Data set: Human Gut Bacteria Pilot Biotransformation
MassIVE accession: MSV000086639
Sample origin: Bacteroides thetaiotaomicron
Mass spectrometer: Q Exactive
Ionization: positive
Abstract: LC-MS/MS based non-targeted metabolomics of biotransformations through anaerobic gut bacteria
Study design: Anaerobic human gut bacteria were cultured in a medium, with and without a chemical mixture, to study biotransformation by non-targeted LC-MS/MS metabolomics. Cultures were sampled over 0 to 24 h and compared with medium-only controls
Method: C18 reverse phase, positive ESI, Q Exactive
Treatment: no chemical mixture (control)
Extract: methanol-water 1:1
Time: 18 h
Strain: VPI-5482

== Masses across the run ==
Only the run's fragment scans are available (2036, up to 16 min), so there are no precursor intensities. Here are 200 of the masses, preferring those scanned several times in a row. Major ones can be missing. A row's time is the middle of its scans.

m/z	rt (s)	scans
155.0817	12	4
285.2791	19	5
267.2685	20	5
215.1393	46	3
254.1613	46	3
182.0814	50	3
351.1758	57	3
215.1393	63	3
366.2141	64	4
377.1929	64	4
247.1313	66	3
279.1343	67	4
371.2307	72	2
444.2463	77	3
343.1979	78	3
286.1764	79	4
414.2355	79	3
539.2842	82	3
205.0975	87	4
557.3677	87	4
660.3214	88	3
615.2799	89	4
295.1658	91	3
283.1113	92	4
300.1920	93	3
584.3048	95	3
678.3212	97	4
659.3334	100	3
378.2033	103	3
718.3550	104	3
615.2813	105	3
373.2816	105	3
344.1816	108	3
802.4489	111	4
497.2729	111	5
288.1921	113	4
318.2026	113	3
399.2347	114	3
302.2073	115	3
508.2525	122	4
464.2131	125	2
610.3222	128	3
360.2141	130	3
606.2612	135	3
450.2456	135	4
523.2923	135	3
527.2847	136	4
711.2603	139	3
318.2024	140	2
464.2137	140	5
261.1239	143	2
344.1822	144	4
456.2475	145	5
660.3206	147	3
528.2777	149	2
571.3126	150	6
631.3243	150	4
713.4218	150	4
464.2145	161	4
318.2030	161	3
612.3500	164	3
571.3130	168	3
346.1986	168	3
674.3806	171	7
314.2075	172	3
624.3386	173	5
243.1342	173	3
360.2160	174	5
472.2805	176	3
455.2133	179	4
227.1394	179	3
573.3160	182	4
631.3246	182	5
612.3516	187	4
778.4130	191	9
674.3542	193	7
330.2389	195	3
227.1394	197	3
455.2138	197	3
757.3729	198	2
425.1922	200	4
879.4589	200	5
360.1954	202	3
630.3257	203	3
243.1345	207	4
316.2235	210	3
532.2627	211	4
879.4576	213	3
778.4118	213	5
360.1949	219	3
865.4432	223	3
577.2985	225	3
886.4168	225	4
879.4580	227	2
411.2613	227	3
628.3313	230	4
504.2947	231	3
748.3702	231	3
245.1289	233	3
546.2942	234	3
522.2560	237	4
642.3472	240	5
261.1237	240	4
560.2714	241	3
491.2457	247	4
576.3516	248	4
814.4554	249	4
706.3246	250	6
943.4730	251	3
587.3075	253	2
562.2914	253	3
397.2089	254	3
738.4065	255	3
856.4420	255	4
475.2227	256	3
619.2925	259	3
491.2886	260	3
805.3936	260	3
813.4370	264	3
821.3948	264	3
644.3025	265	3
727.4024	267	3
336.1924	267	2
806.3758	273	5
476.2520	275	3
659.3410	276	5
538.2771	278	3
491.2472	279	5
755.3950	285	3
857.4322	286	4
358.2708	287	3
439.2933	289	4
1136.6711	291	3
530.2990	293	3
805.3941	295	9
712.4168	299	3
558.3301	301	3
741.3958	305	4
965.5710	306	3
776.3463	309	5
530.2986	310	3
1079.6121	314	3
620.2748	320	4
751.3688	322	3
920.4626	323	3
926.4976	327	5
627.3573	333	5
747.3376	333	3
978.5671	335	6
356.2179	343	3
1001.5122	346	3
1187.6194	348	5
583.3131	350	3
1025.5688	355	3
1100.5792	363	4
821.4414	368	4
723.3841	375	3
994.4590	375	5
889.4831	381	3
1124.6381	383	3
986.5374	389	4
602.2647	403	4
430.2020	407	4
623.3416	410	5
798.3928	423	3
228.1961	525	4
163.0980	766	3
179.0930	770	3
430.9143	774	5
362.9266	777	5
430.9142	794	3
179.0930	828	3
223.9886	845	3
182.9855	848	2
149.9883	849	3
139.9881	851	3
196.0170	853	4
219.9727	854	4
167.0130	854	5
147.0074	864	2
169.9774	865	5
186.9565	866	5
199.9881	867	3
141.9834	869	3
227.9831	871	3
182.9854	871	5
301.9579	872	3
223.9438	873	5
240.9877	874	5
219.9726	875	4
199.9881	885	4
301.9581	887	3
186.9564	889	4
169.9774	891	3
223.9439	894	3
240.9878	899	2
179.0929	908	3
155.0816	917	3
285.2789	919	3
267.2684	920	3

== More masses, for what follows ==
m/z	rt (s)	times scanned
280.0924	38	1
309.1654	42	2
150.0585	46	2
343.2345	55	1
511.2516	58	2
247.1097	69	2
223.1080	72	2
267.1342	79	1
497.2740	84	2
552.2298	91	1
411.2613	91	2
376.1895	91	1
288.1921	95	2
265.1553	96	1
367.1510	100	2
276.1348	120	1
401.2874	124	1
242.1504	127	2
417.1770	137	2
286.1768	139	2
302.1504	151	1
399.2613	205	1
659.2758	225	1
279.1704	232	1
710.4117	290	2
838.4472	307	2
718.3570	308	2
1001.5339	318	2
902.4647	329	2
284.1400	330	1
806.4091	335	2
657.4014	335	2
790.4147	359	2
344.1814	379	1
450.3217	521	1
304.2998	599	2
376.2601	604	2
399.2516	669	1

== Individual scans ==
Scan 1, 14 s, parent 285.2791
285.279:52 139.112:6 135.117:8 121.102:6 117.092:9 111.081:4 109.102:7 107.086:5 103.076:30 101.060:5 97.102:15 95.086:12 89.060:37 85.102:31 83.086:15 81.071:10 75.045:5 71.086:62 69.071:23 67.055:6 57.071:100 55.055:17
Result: Assigned ions: 103.076 C5H11O2+, 85.102 C6H13+, 71.086 C5H11+, 69.071 C5H9+, 57.071 C4H9+, 55.055 C4H7+. [M+H]+ of C18H36O2; probably stearic acid, CCCCCCCCCCCCCCCCCC(=O)O or a near isomer. Estimated probability 0.82. Likely class: Fatty Acyls.
Ranked candidates for C18H36O2 [M+H]+: 26% stearic acid, CCCCCCCCCCCCCCCCCC(=O)O; 6% ethyl hexadecanoate, CCCCCCCCCCCCCCCC(=O)OCC; 68% none of these

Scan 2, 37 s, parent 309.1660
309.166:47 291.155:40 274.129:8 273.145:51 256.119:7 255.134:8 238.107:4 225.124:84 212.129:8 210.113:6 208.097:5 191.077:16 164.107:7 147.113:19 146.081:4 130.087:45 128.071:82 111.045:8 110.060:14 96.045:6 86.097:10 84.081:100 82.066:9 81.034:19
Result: Peaks explained: 291.155 C12H23N2O6+, 273.145 C12H21N2O5+, 225.124 C11H17N2O3+, 130.087 C6H12NO2+, 128.071 C6H10NO2+, 84.081 C5H10N+. Neutral formula C12H24N2O7 ([M+H]+); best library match fructosyl-lysine, SMILES NC(CCCCNCC(=O)C(O)C(O)C(O)CO)C(=O)O. Compound class: Organic acids and derivatives > Carboxylic acids and derivatives.

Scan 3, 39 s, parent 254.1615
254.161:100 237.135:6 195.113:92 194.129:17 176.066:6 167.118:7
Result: [M+H]+ of C11H19N5O2; a weak lead is Verpacamide A, NC(N)=NCCCC1NC(=O)C2CCCN2C1=O or something close to it. Estimated probability 0.60. Likely class: Carboxylic acids and derivatives.

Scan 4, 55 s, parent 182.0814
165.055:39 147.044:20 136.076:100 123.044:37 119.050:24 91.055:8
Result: Assigned ions: 165.055 C9H9O3+, 136.076 C8H10NO+, 123.044 C7H7O2+. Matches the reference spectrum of Tyrosine. Formula C9H11NO3, ion [M+H]+, structure NC(Cc1ccc(O)cc1)C(=O)O. Stereochemistry is not determined. Belongs to Carboxylic acids and derivatives.

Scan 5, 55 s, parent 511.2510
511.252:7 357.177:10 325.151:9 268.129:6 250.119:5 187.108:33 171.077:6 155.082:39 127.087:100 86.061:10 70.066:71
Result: Fragment formulas: 187.108 C8H15N2O3+, 155.082 C7H11N2O2+, 127.087 C6H11N2O+, 70.066 C4H8N+. [M+H]+ of C22H34N6O8; a weak lead is CC(NC(=O)C1CCCN1C(=O)CNC(=O)C1CC(O)CN1C(=O)C1CCCN1C(=O)CN)C(=O)O or something close to it. Estimated probability 0.65. Likely class: Polypeptides.

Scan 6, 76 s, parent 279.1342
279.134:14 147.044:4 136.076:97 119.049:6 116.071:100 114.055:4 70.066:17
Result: Fragment formulas: 136.076 C8H10NO+, 116.071 C5H10NO2+, 70.066 C4H8N+. [M+H]+ of tyrosyl-proline (C14H18N2O4); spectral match. OC(=O)C1CCCN1C(=O)C(N)Cc1ccc(O)cc1. Belongs to Organic acids and derivatives / Carboxylic acids and derivatives.

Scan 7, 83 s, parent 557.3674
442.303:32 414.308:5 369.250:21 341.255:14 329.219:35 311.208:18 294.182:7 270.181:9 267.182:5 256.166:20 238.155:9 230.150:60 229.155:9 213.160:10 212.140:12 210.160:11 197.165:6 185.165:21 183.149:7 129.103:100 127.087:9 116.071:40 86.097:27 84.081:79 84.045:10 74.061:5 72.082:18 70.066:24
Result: Fragments: 230.150 C10H20N3O3+, 129.103 C6H13N2O+, 116.071 C5H10NO2+, 84.081 C5H10N+. [M+H]+ of C26H48N6O7; a weak lead is CCC(C)C(NC(=O)C(NC(=O)C(CCCCN)NC(=O)C(N)C(C)O)C(C)C)C(=O)N1CCCC1C(=O)O or something close to it. Estimated probability 0.51.
Ranked candidates for C26H48N6O7 [M+H]+: 14% CCC(C)C(NC(=O)C(NC(=O)C(CCCCN)NC(=O)C(N)C(C)O)C(C)C)C(=O)N1CCCC1C(=O)O; 86% none of these

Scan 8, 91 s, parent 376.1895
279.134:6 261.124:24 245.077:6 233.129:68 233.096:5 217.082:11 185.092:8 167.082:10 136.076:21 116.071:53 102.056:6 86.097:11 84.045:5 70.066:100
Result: Fragment formulas: 261.124 C14H17N2O3+, 233.129 C13H17N2O2+, 136.076 C8H10NO+, 116.071 C5H10NO2+, 86.097 C5H12N+, 70.066 C4H8N+. [M+H]+ of C19H25N3O5; a weak lead is Pro-Tyr-Pro, O=C(NC(Cc1ccc(O)cc1)C(=O)N1CCCC1C(=O)O)C1CCCN1 or something close to it. Estimated probability 0.67.

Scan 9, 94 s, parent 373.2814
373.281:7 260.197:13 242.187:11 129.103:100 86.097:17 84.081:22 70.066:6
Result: Assigned ions: 260.197 C12H26N3O3+, 242.187 C12H24N3O2+, 129.103 C6H13N2O+, 86.097 C5H12N+, 84.081 C5H10N+, 70.066 C4H8N+. [M+H]+ of C18H36N4O4; a weak lead is Lys-Ile-Leu, CCC(C)C(NC(=O)C(N)CCCCN)C(=O)NC(CC(C)C)C(=O)O or something close to it. Estimated probability 0.52. Likely class: Polypeptides.

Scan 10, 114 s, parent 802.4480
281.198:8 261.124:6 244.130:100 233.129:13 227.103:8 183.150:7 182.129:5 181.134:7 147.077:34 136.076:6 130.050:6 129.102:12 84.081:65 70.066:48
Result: Fragments: 244.130 C10H18N3O4+, 147.077 C5H11N2O3+, 84.081 C5H10N+, 70.066 C4H8N+. [M+H]+ of C38H59N9O10; probably CC(NC(=O)C(N)CCCCN)C(=O)NC(C(=O)N1CCCC1C(=O)NC(Cc1ccc(O)cc1)C(=O)N1CCCC1C(=O)NC(CCC(N)=O)C(=O)O)C(C)C or a near isomer. Estimated probability 0.71. Likely class: Carboxylic acids and derivatives.

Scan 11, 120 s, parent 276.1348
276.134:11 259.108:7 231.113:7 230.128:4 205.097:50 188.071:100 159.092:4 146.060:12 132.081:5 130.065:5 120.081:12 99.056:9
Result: Peaks explained: 205.097 C11H13N2O2+, 188.071 C11H10NO2+, 146.060 C9H8NO+, 120.081 C8H10N+. [M+H]+ of C14H17N3O3; a weak lead is Alanyl-tryptophan, CC(N)C(=O)NC(Cc1c[nH]c2ccccc12)C(=O)O or something close to it. Estimated probability 0.69. Likely class: Carboxylic acids and derivatives.

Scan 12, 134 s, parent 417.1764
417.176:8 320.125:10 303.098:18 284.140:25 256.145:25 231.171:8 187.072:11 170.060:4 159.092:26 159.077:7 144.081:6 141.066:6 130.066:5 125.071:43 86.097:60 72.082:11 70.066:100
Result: Fragment formulas: 284.140 C16H18N3O2+, 256.145 C15H18N3O+, 159.092 C10H11N2+, 125.071 C6H9N2O+, 86.097 C5H12N+, 70.066 C4H8N+. [M+H]+ of C20H24N4O6; probably O=C(O)CC(NC(=O)C(Cc1c[nH]c2ccccc12)NC(=O)C1CCCN1)C(=O)O or a near isomer. Estimated probability 0.73. Likely class: Peptidomimetics.

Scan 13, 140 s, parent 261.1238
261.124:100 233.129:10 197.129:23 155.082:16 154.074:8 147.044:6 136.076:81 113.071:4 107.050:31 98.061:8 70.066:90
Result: Fragment formulas: 233.129 C13H17N2O2+, 155.082 C7H11N2O2+, 136.076 C8H10NO+, 107.050 C7H7O+, 98.061 C5H8NO+, 70.066 C4H8N+. Level 2: cyclo(tyrosyl-prolyl) | C14H16N2O3 | [M+H]+ | O=C1C(Cc2ccc(O)cc2)N=C(O)C2CCCN12. Class: Organic acids and derivatives / Carboxylic acids and derivatives.

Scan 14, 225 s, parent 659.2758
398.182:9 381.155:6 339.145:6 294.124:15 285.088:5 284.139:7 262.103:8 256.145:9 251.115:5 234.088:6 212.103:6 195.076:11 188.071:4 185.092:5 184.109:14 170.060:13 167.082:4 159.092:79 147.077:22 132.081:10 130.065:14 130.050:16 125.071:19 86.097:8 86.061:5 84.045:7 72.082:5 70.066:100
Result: [M+H]+ of C29H38N8O10; probably NC(=O)CCC(NC(=O)C(CC(=O)O)NC(=O)C(Cc1c[nH]c2ccccc12)NC(=O)C1CCCN1C(=O)C(N)CC(N)=O)C(=O)O or a near isomer. Estimated probability 0.75. Likely class: Polypeptides.

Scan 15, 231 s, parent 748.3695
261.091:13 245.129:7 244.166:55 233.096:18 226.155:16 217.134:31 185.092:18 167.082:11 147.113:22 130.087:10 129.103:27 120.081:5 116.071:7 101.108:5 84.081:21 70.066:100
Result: Peaks explained: 244.166 C11H22N3O3+, 217.134 C13H17N2O+, 70.066 C4H8N+. [M+H]+ of C35H53N7O9S; probably CSCCC(NC(=O)C(N)CCC(=O)O)C(=O)N1CCCC1C(=O)NC(Cc1ccccc1)C(=O)N1CCCC1C(=O)NC(CCCCN)C(=O)O or a near isomer. Estimated probability 0.78. Likely class: Polypeptides.

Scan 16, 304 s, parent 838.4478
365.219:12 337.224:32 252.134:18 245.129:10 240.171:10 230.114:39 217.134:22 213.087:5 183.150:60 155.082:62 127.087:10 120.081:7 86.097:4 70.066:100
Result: Assigned ions: 230.114 C9H16N3O4+, 183.150 C10H19N2O+, 155.082 C7H11N2O2+, 70.066 C4H8N+. [M+H]+ of C41H59N9O10; a weak lead is CCC(C)C(NC(=O)C1CCCN1C(=O)CNC(=O)C1CCCN1C(=O)C(Cc1ccccc1)NC(=O)C1CCCN1)C(=O)N1CCCC1C(=O)NC(CC(N)=O)C(=O)O or something close to it. Estimated probability 0.51. Likely class: Peptidomimetics.
Ranked candidates for C41H59N9O10 [M+H]+: 42% CCC(C)C(NC(=O)C1CCCN1C(=O)CNC(=O)C1CCCN1C(=O)C(Cc1ccccc1)NC(=O)C1CCCN1)C(=O)N1CCCC1C(=O)NC(CC(N)=O)C(=O)O; 3% CC(C)CC(NC(=O)C1CCCN1C(=O)CNC(=O)C1CCCN1C(=O)C(Cc1ccccc1)NC(=O)C1CCCN1)C(=O)N1CCCC1C(=O)NC(CC(N)=O)C(=O)O (in silico); 55% none of these

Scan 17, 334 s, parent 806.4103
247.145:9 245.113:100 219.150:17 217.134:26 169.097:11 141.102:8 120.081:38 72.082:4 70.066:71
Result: [M+H]+ of C41H55N7O10; probably CC(NC(=O)C(NC(=O)C(N)Cc1ccccc1)C(C)C)C(=O)N1CCCC1C(=O)NC(Cc1ccccc1)C(=O)N1CCCC1C(=O)NC(CCC(=O)O)C(=O)O or a near isomer. Estimated probability 0.74. Likely class: Carboxylic acids and derivatives.

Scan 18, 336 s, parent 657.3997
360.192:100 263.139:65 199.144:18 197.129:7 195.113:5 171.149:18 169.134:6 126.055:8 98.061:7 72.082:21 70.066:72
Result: Fragments: 360.192 C19H26N3O4+, 263.139 C14H19N2O3+, 199.144 C10H19N2O2+, 171.149 C9H19N2O+, 72.082 C4H10N+, 70.066 C4H8N+. [M+H]+ of C34H52N6O7; a weak lead is CC(C)C(N)C(=O)NC(C(=O)NC(C(=O)N1CCCC1C(=O)N1CCCC1C(=O)NC(Cc1ccccc1)C(=O)O)C(C)C)C(C)C or something close to it. Estimated probability 0.68. Likely class: Polypeptides.

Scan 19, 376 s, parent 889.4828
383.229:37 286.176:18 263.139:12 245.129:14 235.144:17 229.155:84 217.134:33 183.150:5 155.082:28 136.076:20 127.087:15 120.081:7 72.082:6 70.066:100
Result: Fragments: 286.176 C13H24N3O4+, 229.155 C11H21N2O3+, 217.134 C13H17N2O+, 155.082 C7H11N2O2+, 136.076 C8H10NO+, 70.066 C4H8N+. [M+H]+ of C46H64N8O10; a weak lead is CCC(C)C(NC(=O)C1CCCN1C(=O)CNC(=O)C1CCCN1C(=O)C(Cc1ccccc1)NC(=O)C1CCCN1C(=O)C(Cc1ccc(O)cc1)NC(=O)C(N)C(C)C)C(=O)O or something close to it. Estimated probability 0.52. Likely class: Carboxylic acids and derivatives.
Ranked candidates for C46H64N8O10 [M+H]+: 23% CCC(C)C(NC(=O)C1CCCN1C(=O)CNC(=O)C1CCCN1C(=O)C(Cc1ccccc1)NC(=O)C1CCCN1C(=O)C(Cc1ccc(O)cc1)NC(=O)C(N)C(C)C)C(=O)O; 3% CCC(C)C(NC(=O)C1CCCN1C(=O)CNC(=O)C1CCCN1C(=O)C(Cc1ccccc1)NC(=O)C1CCCN1C(=O)C(NC(=O)C(N)Cc1ccc(O)cc1)C(C)C)C(=O)O (in silico); 74% none of these

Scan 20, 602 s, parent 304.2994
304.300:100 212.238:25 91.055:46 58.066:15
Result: Peaks explained: 212.238 C14H30N+, 91.055 C7H7+, 58.066 C3H8N+. Benzododecinium, CCCCCCCCCCCC[N+](C)(C)Cc1ccccc1 or a close isomer (C21H38N, [M]+). Estimated probability 0.97. Likely class: Benzene and substituted derivatives.

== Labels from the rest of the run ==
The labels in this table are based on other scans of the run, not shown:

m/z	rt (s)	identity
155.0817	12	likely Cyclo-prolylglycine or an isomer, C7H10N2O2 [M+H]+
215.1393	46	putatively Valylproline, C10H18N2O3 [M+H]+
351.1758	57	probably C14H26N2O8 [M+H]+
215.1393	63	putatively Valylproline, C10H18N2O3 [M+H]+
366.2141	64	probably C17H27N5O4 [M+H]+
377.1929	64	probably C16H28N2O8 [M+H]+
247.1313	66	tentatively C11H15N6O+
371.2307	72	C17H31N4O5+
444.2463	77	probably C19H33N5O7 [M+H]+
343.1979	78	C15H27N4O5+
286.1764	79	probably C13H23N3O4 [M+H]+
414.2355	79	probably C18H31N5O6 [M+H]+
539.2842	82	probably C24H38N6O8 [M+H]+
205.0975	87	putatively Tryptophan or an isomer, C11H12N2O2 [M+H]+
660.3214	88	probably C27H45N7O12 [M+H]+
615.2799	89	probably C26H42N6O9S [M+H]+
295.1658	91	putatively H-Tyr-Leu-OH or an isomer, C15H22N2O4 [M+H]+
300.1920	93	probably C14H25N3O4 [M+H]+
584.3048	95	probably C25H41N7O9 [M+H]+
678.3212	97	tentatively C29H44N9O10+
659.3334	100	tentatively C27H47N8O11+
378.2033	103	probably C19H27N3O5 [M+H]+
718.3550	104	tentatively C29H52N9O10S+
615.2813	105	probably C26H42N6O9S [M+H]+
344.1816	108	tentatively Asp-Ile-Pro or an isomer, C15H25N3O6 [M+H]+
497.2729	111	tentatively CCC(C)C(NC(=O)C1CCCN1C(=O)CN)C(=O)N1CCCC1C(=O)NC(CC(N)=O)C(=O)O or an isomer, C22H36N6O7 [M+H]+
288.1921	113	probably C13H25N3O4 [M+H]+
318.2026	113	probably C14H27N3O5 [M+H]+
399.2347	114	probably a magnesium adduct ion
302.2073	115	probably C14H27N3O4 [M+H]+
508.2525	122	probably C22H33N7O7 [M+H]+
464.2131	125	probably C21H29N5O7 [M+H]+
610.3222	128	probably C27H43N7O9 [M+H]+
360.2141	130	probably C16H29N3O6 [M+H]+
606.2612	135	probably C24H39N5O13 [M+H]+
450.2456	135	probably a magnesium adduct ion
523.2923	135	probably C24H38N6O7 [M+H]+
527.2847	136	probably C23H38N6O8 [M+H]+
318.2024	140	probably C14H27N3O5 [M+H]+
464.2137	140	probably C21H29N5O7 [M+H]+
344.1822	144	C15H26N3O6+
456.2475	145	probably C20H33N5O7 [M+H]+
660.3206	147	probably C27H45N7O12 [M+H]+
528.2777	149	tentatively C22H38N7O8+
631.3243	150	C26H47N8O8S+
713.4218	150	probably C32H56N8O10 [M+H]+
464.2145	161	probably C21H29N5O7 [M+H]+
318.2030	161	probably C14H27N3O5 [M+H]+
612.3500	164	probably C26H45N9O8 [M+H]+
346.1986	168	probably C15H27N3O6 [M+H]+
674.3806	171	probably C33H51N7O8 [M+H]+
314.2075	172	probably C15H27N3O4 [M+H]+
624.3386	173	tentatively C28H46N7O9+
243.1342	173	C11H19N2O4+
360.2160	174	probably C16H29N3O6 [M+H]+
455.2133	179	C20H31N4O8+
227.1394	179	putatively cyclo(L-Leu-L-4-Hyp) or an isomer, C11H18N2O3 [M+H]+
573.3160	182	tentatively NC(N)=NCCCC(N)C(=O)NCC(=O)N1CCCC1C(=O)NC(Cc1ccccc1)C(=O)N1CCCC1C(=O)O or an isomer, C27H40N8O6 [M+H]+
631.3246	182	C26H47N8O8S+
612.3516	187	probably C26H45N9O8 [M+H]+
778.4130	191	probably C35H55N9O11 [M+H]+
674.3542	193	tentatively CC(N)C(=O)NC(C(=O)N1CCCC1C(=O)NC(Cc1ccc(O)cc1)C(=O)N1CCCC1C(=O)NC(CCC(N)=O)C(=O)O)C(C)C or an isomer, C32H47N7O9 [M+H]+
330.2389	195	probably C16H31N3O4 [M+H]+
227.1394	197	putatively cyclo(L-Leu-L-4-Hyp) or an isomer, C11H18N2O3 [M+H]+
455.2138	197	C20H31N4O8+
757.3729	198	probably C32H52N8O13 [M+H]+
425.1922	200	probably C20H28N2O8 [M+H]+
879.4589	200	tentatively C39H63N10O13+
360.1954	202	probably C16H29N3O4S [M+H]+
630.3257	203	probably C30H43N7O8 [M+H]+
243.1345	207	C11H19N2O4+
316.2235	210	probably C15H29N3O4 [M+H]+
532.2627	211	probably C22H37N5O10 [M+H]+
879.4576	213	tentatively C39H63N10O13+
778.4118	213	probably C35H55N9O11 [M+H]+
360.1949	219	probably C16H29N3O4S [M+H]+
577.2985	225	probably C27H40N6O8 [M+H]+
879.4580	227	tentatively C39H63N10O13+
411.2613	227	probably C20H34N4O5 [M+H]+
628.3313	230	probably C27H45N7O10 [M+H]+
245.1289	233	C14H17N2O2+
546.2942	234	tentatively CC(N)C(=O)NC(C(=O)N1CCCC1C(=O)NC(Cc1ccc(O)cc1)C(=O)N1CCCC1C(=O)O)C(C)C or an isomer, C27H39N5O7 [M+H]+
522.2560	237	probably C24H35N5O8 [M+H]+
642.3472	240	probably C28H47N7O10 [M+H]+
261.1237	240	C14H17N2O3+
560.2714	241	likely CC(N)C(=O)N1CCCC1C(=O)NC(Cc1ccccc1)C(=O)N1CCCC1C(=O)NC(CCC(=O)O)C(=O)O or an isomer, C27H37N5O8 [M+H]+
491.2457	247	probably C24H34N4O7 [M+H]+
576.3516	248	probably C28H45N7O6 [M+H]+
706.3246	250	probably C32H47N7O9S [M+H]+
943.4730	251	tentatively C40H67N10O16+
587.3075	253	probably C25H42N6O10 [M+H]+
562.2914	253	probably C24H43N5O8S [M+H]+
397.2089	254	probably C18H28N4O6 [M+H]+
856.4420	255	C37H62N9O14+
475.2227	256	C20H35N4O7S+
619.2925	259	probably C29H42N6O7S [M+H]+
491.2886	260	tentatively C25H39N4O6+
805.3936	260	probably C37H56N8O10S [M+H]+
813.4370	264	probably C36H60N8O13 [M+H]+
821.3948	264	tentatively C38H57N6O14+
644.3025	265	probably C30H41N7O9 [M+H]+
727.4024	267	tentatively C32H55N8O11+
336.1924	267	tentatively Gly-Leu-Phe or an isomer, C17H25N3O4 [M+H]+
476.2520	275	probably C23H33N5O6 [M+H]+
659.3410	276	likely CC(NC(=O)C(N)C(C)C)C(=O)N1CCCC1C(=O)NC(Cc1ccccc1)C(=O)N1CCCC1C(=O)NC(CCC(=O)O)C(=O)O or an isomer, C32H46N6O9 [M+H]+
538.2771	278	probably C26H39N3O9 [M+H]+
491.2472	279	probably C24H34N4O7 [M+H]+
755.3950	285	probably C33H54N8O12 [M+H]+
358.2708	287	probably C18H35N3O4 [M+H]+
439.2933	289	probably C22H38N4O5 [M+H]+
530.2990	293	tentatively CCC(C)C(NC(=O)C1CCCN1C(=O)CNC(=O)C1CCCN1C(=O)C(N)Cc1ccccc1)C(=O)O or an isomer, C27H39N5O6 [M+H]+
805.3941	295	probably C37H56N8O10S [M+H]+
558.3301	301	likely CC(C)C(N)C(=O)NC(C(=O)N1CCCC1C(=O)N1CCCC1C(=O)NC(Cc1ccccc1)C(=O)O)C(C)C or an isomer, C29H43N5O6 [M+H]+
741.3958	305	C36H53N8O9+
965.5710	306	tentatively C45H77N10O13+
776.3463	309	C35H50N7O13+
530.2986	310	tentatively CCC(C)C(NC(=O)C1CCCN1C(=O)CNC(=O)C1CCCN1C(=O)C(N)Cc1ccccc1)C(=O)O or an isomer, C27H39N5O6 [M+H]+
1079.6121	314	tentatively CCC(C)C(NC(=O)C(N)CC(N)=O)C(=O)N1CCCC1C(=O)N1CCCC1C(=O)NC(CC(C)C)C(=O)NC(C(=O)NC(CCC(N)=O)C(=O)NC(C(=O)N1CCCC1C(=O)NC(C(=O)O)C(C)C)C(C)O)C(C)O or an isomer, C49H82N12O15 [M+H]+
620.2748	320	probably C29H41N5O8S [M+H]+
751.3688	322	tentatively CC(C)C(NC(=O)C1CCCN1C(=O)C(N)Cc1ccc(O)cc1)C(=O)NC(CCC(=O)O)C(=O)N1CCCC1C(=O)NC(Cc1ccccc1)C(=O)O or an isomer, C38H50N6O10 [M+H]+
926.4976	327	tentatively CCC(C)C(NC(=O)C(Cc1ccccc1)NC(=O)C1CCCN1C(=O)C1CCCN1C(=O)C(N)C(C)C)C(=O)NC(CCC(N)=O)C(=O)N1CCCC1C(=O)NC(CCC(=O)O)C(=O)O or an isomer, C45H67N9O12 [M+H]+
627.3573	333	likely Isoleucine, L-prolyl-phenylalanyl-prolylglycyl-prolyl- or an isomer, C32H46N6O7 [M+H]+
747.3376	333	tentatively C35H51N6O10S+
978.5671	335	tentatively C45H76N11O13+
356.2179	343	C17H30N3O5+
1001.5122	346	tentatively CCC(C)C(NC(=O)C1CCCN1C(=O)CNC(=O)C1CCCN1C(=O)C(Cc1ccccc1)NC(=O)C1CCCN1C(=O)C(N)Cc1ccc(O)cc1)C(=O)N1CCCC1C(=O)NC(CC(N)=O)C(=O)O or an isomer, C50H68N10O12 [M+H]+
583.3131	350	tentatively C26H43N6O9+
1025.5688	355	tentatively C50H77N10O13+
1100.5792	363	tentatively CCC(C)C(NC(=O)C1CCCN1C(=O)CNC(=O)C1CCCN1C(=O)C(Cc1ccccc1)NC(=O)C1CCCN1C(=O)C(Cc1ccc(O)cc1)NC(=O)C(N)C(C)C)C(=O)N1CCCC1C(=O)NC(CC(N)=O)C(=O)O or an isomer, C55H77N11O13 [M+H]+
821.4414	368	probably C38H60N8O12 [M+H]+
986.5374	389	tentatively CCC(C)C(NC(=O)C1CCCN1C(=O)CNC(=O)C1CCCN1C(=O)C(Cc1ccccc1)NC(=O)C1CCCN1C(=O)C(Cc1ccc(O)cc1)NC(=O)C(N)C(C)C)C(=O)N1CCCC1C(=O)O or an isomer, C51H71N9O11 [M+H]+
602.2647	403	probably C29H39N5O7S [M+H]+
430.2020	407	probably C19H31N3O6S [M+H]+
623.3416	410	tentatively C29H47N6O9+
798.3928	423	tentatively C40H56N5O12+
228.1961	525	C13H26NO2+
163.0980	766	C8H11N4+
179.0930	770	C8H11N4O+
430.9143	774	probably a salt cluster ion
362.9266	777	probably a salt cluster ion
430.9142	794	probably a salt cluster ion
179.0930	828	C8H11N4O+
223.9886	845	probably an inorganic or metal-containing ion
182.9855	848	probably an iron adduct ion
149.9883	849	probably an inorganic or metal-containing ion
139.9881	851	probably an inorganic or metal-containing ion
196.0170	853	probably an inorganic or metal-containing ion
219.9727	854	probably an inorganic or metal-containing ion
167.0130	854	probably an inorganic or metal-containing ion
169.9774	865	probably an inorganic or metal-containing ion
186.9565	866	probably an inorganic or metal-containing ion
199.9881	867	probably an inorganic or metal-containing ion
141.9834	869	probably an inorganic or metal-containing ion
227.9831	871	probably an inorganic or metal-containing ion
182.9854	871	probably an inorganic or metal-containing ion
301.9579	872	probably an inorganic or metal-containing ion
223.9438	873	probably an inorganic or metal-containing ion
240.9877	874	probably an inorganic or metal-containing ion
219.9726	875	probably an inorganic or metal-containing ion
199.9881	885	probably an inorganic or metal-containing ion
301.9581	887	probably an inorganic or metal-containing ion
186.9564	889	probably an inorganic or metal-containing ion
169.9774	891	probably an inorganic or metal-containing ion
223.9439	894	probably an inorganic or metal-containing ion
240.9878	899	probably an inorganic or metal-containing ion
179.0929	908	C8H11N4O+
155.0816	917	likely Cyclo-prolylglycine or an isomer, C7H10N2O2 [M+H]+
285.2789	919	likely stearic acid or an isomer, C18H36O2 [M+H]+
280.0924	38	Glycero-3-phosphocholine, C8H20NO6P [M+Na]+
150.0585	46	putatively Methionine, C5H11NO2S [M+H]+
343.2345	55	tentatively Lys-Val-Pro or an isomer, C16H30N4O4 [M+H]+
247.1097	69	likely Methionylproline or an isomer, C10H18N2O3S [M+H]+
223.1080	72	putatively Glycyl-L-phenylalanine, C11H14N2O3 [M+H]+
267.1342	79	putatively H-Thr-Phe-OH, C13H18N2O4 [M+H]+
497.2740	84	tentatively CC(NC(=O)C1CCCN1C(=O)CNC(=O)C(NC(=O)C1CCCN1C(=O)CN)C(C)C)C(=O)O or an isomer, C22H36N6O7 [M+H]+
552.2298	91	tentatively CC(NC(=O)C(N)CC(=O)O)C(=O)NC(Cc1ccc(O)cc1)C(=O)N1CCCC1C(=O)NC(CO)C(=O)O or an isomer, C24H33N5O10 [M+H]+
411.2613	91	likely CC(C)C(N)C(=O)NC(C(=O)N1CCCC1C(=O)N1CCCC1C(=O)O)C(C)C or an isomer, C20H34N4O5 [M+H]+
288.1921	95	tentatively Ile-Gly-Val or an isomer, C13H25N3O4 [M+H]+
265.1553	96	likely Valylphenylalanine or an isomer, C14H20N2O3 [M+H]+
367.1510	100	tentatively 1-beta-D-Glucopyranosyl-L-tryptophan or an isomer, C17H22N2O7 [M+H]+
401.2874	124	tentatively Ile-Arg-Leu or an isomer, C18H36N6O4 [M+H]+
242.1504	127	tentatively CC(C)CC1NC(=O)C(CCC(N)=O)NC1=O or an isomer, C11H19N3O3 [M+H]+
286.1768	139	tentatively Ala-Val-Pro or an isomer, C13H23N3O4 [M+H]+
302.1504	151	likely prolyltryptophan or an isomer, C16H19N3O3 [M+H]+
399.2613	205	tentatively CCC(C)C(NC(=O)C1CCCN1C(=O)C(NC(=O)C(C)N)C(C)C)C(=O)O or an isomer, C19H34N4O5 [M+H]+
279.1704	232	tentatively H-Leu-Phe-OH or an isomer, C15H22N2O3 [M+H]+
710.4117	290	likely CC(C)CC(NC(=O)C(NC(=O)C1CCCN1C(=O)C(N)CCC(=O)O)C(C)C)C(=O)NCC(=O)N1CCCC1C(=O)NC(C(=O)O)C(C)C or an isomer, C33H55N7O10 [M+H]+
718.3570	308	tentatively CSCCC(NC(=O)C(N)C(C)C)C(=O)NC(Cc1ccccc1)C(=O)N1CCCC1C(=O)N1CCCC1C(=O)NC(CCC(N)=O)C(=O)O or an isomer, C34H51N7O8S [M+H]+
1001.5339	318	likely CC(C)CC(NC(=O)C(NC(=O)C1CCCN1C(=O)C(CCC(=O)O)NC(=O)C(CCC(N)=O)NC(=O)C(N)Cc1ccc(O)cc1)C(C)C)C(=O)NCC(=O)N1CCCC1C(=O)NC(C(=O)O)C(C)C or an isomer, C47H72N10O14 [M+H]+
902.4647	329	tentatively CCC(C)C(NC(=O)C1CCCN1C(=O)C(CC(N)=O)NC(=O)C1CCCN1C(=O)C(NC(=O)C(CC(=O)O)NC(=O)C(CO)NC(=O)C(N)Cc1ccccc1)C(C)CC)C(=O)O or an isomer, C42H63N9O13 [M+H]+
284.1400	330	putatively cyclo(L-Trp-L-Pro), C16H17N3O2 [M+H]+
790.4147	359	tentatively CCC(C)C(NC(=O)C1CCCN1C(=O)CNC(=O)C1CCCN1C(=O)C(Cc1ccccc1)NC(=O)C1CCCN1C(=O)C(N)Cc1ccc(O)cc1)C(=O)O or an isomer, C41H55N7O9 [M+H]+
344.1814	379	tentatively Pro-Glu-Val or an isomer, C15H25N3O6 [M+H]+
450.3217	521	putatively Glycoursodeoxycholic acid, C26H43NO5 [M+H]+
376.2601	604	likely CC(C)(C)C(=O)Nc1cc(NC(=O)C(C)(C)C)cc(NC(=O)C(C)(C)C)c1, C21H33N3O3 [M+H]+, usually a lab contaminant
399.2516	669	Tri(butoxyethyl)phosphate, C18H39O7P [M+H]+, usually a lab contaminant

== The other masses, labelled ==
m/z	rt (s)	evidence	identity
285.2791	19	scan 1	likely stearic acid or an isomer, C18H36O2 [M+H]+
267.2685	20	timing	probably [M+H-H2O]+ of the molecule that gives 285.2791 (likely stearic acid or an isomer)
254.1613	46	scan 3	tentatively Verpacamide A or an isomer, C11H19N5O2 [M+H]+
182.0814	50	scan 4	putatively Tyrosine, C9H11NO3 [M+H]+
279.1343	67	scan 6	putatively tyrosyl-proline, C14H18N2O4 [M+H]+
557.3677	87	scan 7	tentatively CCC(C)C(NC(=O)C(NC(=O)C(CCCCN)NC(=O)C(N)C(C)O)C(C)C)C(=O)N1CCCC1C(=O)O or an isomer, C26H48N6O7 [M+H]+
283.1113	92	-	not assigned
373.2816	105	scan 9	tentatively Lys-Ile-Leu or an isomer, C18H36N4O4 [M+H]+
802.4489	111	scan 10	likely CC(NC(=O)C(N)CCCCN)C(=O)NC(C(=O)N1CCCC1C(=O)NC(Cc1ccc(O)cc1)C(=O)N1CCCC1C(=O)NC(CCC(N)=O)C(=O)O)C(C)C or an isomer, C38H59N9O10 [M+H]+
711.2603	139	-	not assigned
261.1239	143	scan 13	putatively cyclo(tyrosyl-prolyl), C14H16N2O3 [M+H]+
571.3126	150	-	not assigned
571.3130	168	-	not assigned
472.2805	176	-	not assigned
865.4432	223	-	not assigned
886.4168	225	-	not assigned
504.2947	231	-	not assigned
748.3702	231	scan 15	likely CSCCC(NC(=O)C(N)CCC(=O)O)C(=O)N1CCCC1C(=O)NC(Cc1ccccc1)C(=O)N1CCCC1C(=O)NC(CCCCN)C(=O)O or an isomer, C35H53N7O9S [M+H]+
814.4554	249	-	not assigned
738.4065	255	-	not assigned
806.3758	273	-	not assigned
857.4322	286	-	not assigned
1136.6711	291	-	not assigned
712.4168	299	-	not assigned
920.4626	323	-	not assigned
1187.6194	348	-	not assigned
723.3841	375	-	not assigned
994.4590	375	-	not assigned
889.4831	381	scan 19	tentatively CCC(C)C(NC(=O)C1CCCN1C(=O)CNC(=O)C1CCCN1C(=O)C(Cc1ccccc1)NC(=O)C1CCCN1C(=O)C(Cc1ccc(O)cc1)NC(=O)C(N)C(C)C)C(=O)O or an isomer, C46H64N8O10 [M+H]+
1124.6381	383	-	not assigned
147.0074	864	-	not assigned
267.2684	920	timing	probably [M+H-H2O]+ of the molecule that gives 285.2789 (likely stearic acid or an isomer)
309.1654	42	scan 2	putatively fructosyl-lysine, C12H24N2O7 [M+H]+
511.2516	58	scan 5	tentatively CC(NC(=O)C1CCCN1C(=O)CNC(=O)C1CC(O)CN1C(=O)C1CCCN1C(=O)CN)C(=O)O or an isomer, C22H34N6O8 [M+H]+
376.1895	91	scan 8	tentatively Pro-Tyr-Pro or an isomer, C19H25N3O5 [M+H]+
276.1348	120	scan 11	tentatively Alanyl-tryptophan or an isomer, C14H17N3O3 [M+H]+
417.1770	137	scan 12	likely O=C(O)CC(NC(=O)C(Cc1c[nH]c2ccccc12)NC(=O)C1CCCN1)C(=O)O or an isomer, C20H24N4O6 [M+H]+
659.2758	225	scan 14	likely NC(=O)CCC(NC(=O)C(CC(=O)O)NC(=O)C(Cc1c[nH]c2ccccc12)NC(=O)C1CCCN1C(=O)C(N)CC(N)=O)C(=O)O or an isomer, C29H38N8O10 [M+H]+
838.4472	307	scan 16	tentatively CCC(C)C(NC(=O)C1CCCN1C(=O)CNC(=O)C1CCCN1C(=O)C(Cc1ccccc1)NC(=O)C1CCCN1)C(=O)N1CCCC1C(=O)NC(CC(N)=O)C(=O)O or an isomer, C41H59N9O10 [M+H]+
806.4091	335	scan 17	likely CC(NC(=O)C(NC(=O)C(N)Cc1ccccc1)C(C)C)C(=O)N1CCCC1C(=O)NC(Cc1ccccc1)C(=O)N1CCCC1C(=O)NC(CCC(=O)O)C(=O)O or an isomer, C41H55N7O10 [M+H]+
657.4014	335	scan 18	tentatively CC(C)C(N)C(=O)NC(C(=O)NC(C(=O)N1CCCC1C(=O)N1CCCC1C(=O)NC(Cc1ccccc1)C(=O)O)C(C)C)C(C)C or an isomer, C34H52N6O7 [M+H]+
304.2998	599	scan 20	Benzododecinium or an isomer, C21H38N [M]+, usually a lab contaminant

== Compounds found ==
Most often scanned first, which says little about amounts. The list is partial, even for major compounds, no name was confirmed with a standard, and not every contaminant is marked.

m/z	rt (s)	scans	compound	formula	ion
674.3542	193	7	tentatively CC(N)C(=O)NC(C(=O)N1CCCC1C(=O)NC(Cc1ccc(O)cc1)C(=O)N1CCCC1C(=O)NC(CCC(N)=O)C(=O)O)C(C)C or an isomer	C32H47N7O9	[M+H]+
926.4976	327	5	tentatively CCC(C)C(NC(=O)C(Cc1ccccc1)NC(=O)C1CCCN1C(=O)C1CCCN1C(=O)C(N)C(C)C)C(=O)NC(CCC(N)=O)C(=O)N1CCCC1C(=O)NC(CCC(=O)O)C(=O)O or an isomer	C45H67N9O12	[M+H]+
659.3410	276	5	likely CC(NC(=O)C(N)C(C)C)C(=O)N1CCCC1C(=O)NC(Cc1ccccc1)C(=O)N1CCCC1C(=O)NC(CCC(=O)O)C(=O)O or an isomer	C32H46N6O9	[M+H]+
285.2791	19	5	likely stearic acid or an isomer	C18H36O2	[M+H]+
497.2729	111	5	tentatively CCC(C)C(NC(=O)C1CCCN1C(=O)CN)C(=O)N1CCCC1C(=O)NC(CC(N)=O)C(=O)O or an isomer	C22H36N6O7	[M+H]+
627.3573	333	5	likely Isoleucine, L-prolyl-phenylalanyl-prolylglycyl-prolyl- or an isomer	C32H46N6O7	[M+H]+
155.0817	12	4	likely Cyclo-prolylglycine or an isomer	C7H10N2O2	[M+H]+
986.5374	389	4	tentatively CCC(C)C(NC(=O)C1CCCN1C(=O)CNC(=O)C1CCCN1C(=O)C(Cc1ccccc1)NC(=O)C1CCCN1C(=O)C(Cc1ccc(O)cc1)NC(=O)C(N)C(C)C)C(=O)N1CCCC1C(=O)O or an isomer	C51H71N9O11	[M+H]+
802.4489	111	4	likely CC(NC(=O)C(N)CCCCN)C(=O)NC(C(=O)N1CCCC1C(=O)NC(Cc1ccc(O)cc1)C(=O)N1CCCC1C(=O)NC(CCC(N)=O)C(=O)O)C(C)C or an isomer	C38H59N9O10	[M+H]+
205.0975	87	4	putatively Tryptophan or an isomer	C11H12N2O2	[M+H]+
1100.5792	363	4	tentatively CCC(C)C(NC(=O)C1CCCN1C(=O)CNC(=O)C1CCCN1C(=O)C(Cc1ccccc1)NC(=O)C1CCCN1C(=O)C(Cc1ccc(O)cc1)NC(=O)C(N)C(C)C)C(=O)N1CCCC1C(=O)NC(CC(N)=O)C(=O)O or an isomer	C55H77N11O13	[M+H]+
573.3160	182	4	tentatively NC(N)=NCCCC(N)C(=O)NCC(=O)N1CCCC1C(=O)NC(Cc1ccccc1)C(=O)N1CCCC1C(=O)O or an isomer	C27H40N8O6	[M+H]+
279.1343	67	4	putatively tyrosyl-proline	C14H18N2O4	[M+H]+
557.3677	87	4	tentatively CCC(C)C(NC(=O)C(NC(=O)C(CCCCN)NC(=O)C(N)C(C)O)C(C)C)C(=O)N1CCCC1C(=O)O or an isomer	C26H48N6O7	[M+H]+
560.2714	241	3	likely CC(N)C(=O)N1CCCC1C(=O)NC(Cc1ccccc1)C(=O)N1CCCC1C(=O)NC(CCC(=O)O)C(=O)O or an isomer	C27H37N5O8	[M+H]+
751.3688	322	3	tentatively CC(C)C(NC(=O)C1CCCN1C(=O)C(N)Cc1ccc(O)cc1)C(=O)NC(CCC(=O)O)C(=O)N1CCCC1C(=O)NC(Cc1ccccc1)C(=O)O or an isomer	C38H50N6O10	[M+H]+
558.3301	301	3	likely CC(C)C(N)C(=O)NC(C(=O)N1CCCC1C(=O)N1CCCC1C(=O)NC(Cc1ccccc1)C(=O)O)C(C)C or an isomer	C29H43N5O6	[M+H]+
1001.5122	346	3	tentatively CCC(C)C(NC(=O)C1CCCN1C(=O)CNC(=O)C1CCCN1C(=O)C(Cc1ccccc1)NC(=O)C1CCCN1C(=O)C(N)Cc1ccc(O)cc1)C(=O)N1CCCC1C(=O)NC(CC(N)=O)C(=O)O or an isomer	C50H68N10O12	[M+H]+
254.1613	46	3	tentatively Verpacamide A or an isomer	C11H19N5O2	[M+H]+
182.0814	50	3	putatively Tyrosine	C9H11NO3	[M+H]+
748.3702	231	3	likely CSCCC(NC(=O)C(N)CCC(=O)O)C(=O)N1CCCC1C(=O)NC(Cc1ccccc1)C(=O)N1CCCC1C(=O)NC(CCCCN)C(=O)O or an isomer	C35H53N7O9S	[M+H]+
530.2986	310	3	tentatively CCC(C)C(NC(=O)C1CCCN1C(=O)CNC(=O)C1CCCN1C(=O)C(N)Cc1ccccc1)C(=O)O or an isomer	C27H39N5O6	[M+H]+
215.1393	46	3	putatively Valylproline	C10H18N2O3	[M+H]+
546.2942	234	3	tentatively CC(N)C(=O)NC(C(=O)N1CCCC1C(=O)NC(Cc1ccc(O)cc1)C(=O)N1CCCC1C(=O)O)C(C)C or an isomer	C27H39N5O7	[M+H]+
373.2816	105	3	tentatively Lys-Ile-Leu or an isomer	C18H36N4O4	[M+H]+
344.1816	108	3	tentatively Asp-Ile-Pro or an isomer	C15H25N3O6	[M+H]+
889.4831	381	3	tentatively CCC(C)C(NC(=O)C1CCCN1C(=O)CNC(=O)C1CCCN1C(=O)C(Cc1ccccc1)NC(=O)C1CCCN1C(=O)C(Cc1ccc(O)cc1)NC(=O)C(N)C(C)C)C(=O)O or an isomer	C46H64N8O10	[M+H]+
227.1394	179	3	putatively cyclo(L-Leu-L-4-Hyp) or an isomer	C11H18N2O3	[M+H]+
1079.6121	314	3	tentatively CCC(C)C(NC(=O)C(N)CC(N)=O)C(=O)N1CCCC1C(=O)N1CCCC1C(=O)NC(CC(C)C)C(=O)NC(C(=O)NC(CCC(N)=O)C(=O)NC(C(=O)N1CCCC1C(=O)NC(C(=O)O)C(C)C)C(C)O)C(C)O or an isomer	C49H82N12O15	[M+H]+
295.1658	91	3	putatively H-Tyr-Leu-OH or an isomer	C15H22N2O4	[M+H]+
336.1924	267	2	tentatively Gly-Leu-Phe or an isomer	C17H25N3O4	[M+H]+
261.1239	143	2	putatively cyclo(tyrosyl-prolyl)	C14H16N2O3	[M+H]+
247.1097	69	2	likely Methionylproline or an isomer	C10H18N2O3S	[M+H]+
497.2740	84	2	tentatively CC(NC(=O)C1CCCN1C(=O)CNC(=O)C(NC(=O)C1CCCN1C(=O)CN)C(C)C)C(=O)O or an isomer	C22H36N6O7	[M+H]+
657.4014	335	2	tentatively CC(C)C(N)C(=O)NC(C(=O)NC(C(=O)N1CCCC1C(=O)N1CCCC1C(=O)NC(Cc1ccccc1)C(=O)O)C(C)C)C(C)C or an isomer	C34H52N6O7	[M+H]+
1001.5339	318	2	likely CC(C)CC(NC(=O)C(NC(=O)C1CCCN1C(=O)C(CCC(=O)O)NC(=O)C(CCC(N)=O)NC(=O)C(N)Cc1ccc(O)cc1)C(C)C)C(=O)NCC(=O)N1CCCC1C(=O)NC(C(=O)O)C(C)C or an isomer	C47H72N10O14	[M+H]+
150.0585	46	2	putatively Methionine	C5H11NO2S	[M+H]+
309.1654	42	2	putatively fructosyl-lysine	C12H24N2O7	[M+H]+
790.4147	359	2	tentatively CCC(C)C(NC(=O)C1CCCN1C(=O)CNC(=O)C1CCCN1C(=O)C(Cc1ccccc1)NC(=O)C1CCCN1C(=O)C(N)Cc1ccc(O)cc1)C(=O)O or an isomer	C41H55N7O9	[M+H]+
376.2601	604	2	likely CC(C)(C)C(=O)Nc1cc(NC(=O)C(C)(C)C)cc(NC(=O)C(C)(C)C)c1, usually a lab contaminant	C21H33N3O3	[M+H]+
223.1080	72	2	putatively Glycyl-L-phenylalanine	C11H14N2O3	[M+H]+
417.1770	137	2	likely O=C(O)CC(NC(=O)C(Cc1c[nH]c2ccccc12)NC(=O)C1CCCN1)C(=O)O or an isomer	C20H24N4O6	[M+H]+
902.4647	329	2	tentatively CCC(C)C(NC(=O)C1CCCN1C(=O)C(CC(N)=O)NC(=O)C1CCCN1C(=O)C(NC(=O)C(CC(=O)O)NC(=O)C(CO)NC(=O)C(N)Cc1ccccc1)C(C)CC)C(=O)O or an isomer	C42H63N9O13	[M+H]+
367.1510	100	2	tentatively 1-beta-D-Glucopyranosyl-L-tryptophan or an isomer	C17H22N2O7	[M+H]+
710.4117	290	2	likely CC(C)CC(NC(=O)C(NC(=O)C1CCCN1C(=O)C(N)CCC(=O)O)C(C)C)C(=O)NCC(=O)N1CCCC1C(=O)NC(C(=O)O)C(C)C or an isomer	C33H55N7O10	[M+H]+
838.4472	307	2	tentatively CCC(C)C(NC(=O)C1CCCN1C(=O)CNC(=O)C1CCCN1C(=O)C(Cc1ccccc1)NC(=O)C1CCCN1)C(=O)N1CCCC1C(=O)NC(CC(N)=O)C(=O)O or an isomer	C41H59N9O10	[M+H]+
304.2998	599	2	Benzododecinium or an isomer, usually a lab contaminant	C21H38N	[M]+
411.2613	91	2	likely CC(C)C(N)C(=O)NC(C(=O)N1CCCC1C(=O)N1CCCC1C(=O)O)C(C)C or an isomer	C20H34N4O5	[M+H]+
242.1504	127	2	tentatively CC(C)CC1NC(=O)C(CCC(N)=O)NC1=O or an isomer	C11H19N3O3	[M+H]+
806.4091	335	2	likely CC(NC(=O)C(NC(=O)C(N)Cc1ccccc1)C(C)C)C(=O)N1CCCC1C(=O)NC(Cc1ccccc1)C(=O)N1CCCC1C(=O)NC(CCC(=O)O)C(=O)O or an isomer	C41H55N7O10	[M+H]+
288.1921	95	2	tentatively Ile-Gly-Val or an isomer	C13H25N3O4	[M+H]+
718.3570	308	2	tentatively CSCCC(NC(=O)C(N)C(C)C)C(=O)NC(Cc1ccccc1)C(=O)N1CCCC1C(=O)N1CCCC1C(=O)NC(CCC(N)=O)C(=O)O or an isomer	C34H51N7O8S	[M+H]+
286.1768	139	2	tentatively Ala-Val-Pro or an isomer	C13H23N3O4	[M+H]+
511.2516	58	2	tentatively CC(NC(=O)C1CCCN1C(=O)CNC(=O)C1CC(O)CN1C(=O)C1CCCN1C(=O)CN)C(=O)O or an isomer	C22H34N6O8	[M+H]+
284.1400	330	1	putatively cyclo(L-Trp-L-Pro)	C16H17N3O2	[M+H]+
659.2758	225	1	likely NC(=O)CCC(NC(=O)C(CC(=O)O)NC(=O)C(Cc1c[nH]c2ccccc12)NC(=O)C1CCCN1C(=O)C(N)CC(N)=O)C(=O)O or an isomer	C29H38N8O10	[M+H]+
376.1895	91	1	tentatively Pro-Tyr-Pro or an isomer	C19H25N3O5	[M+H]+
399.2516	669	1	Tri(butoxyethyl)phosphate, usually a lab contaminant	C18H39O7P	[M+H]+
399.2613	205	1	tentatively CCC(C)C(NC(=O)C1CCCN1C(=O)C(NC(=O)C(C)N)C(C)C)C(=O)O or an isomer	C19H34N4O5	[M+H]+
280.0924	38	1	Glycero-3-phosphocholine	C8H20NO6P	[M+Na]+
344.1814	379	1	tentatively Pro-Glu-Val or an isomer	C15H25N3O6	[M+H]+
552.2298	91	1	tentatively CC(NC(=O)C(N)CC(=O)O)C(=O)NC(Cc1ccc(O)cc1)C(=O)N1CCCC1C(=O)NC(CO)C(=O)O or an isomer	C24H33N5O10	[M+H]+
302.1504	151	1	likely prolyltryptophan or an isomer	C16H19N3O3	[M+H]+
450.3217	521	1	putatively Glycoursodeoxycholic acid	C26H43NO5	[M+H]+
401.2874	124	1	tentatively Ile-Arg-Leu or an isomer	C18H36N6O4	[M+H]+
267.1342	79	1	putatively H-Thr-Phe-OH	C13H18N2O4	[M+H]+
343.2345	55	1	tentatively Lys-Val-Pro or an isomer	C16H30N4O4	[M+H]+
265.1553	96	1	likely Valylphenylalanine or an isomer	C14H20N2O3	[M+H]+
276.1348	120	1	tentatively Alanyl-tryptophan or an isomer	C14H17N3O3	[M+H]+
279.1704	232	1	tentatively H-Leu-Phe-OH or an isomer	C15H22N2O3	[M+H]+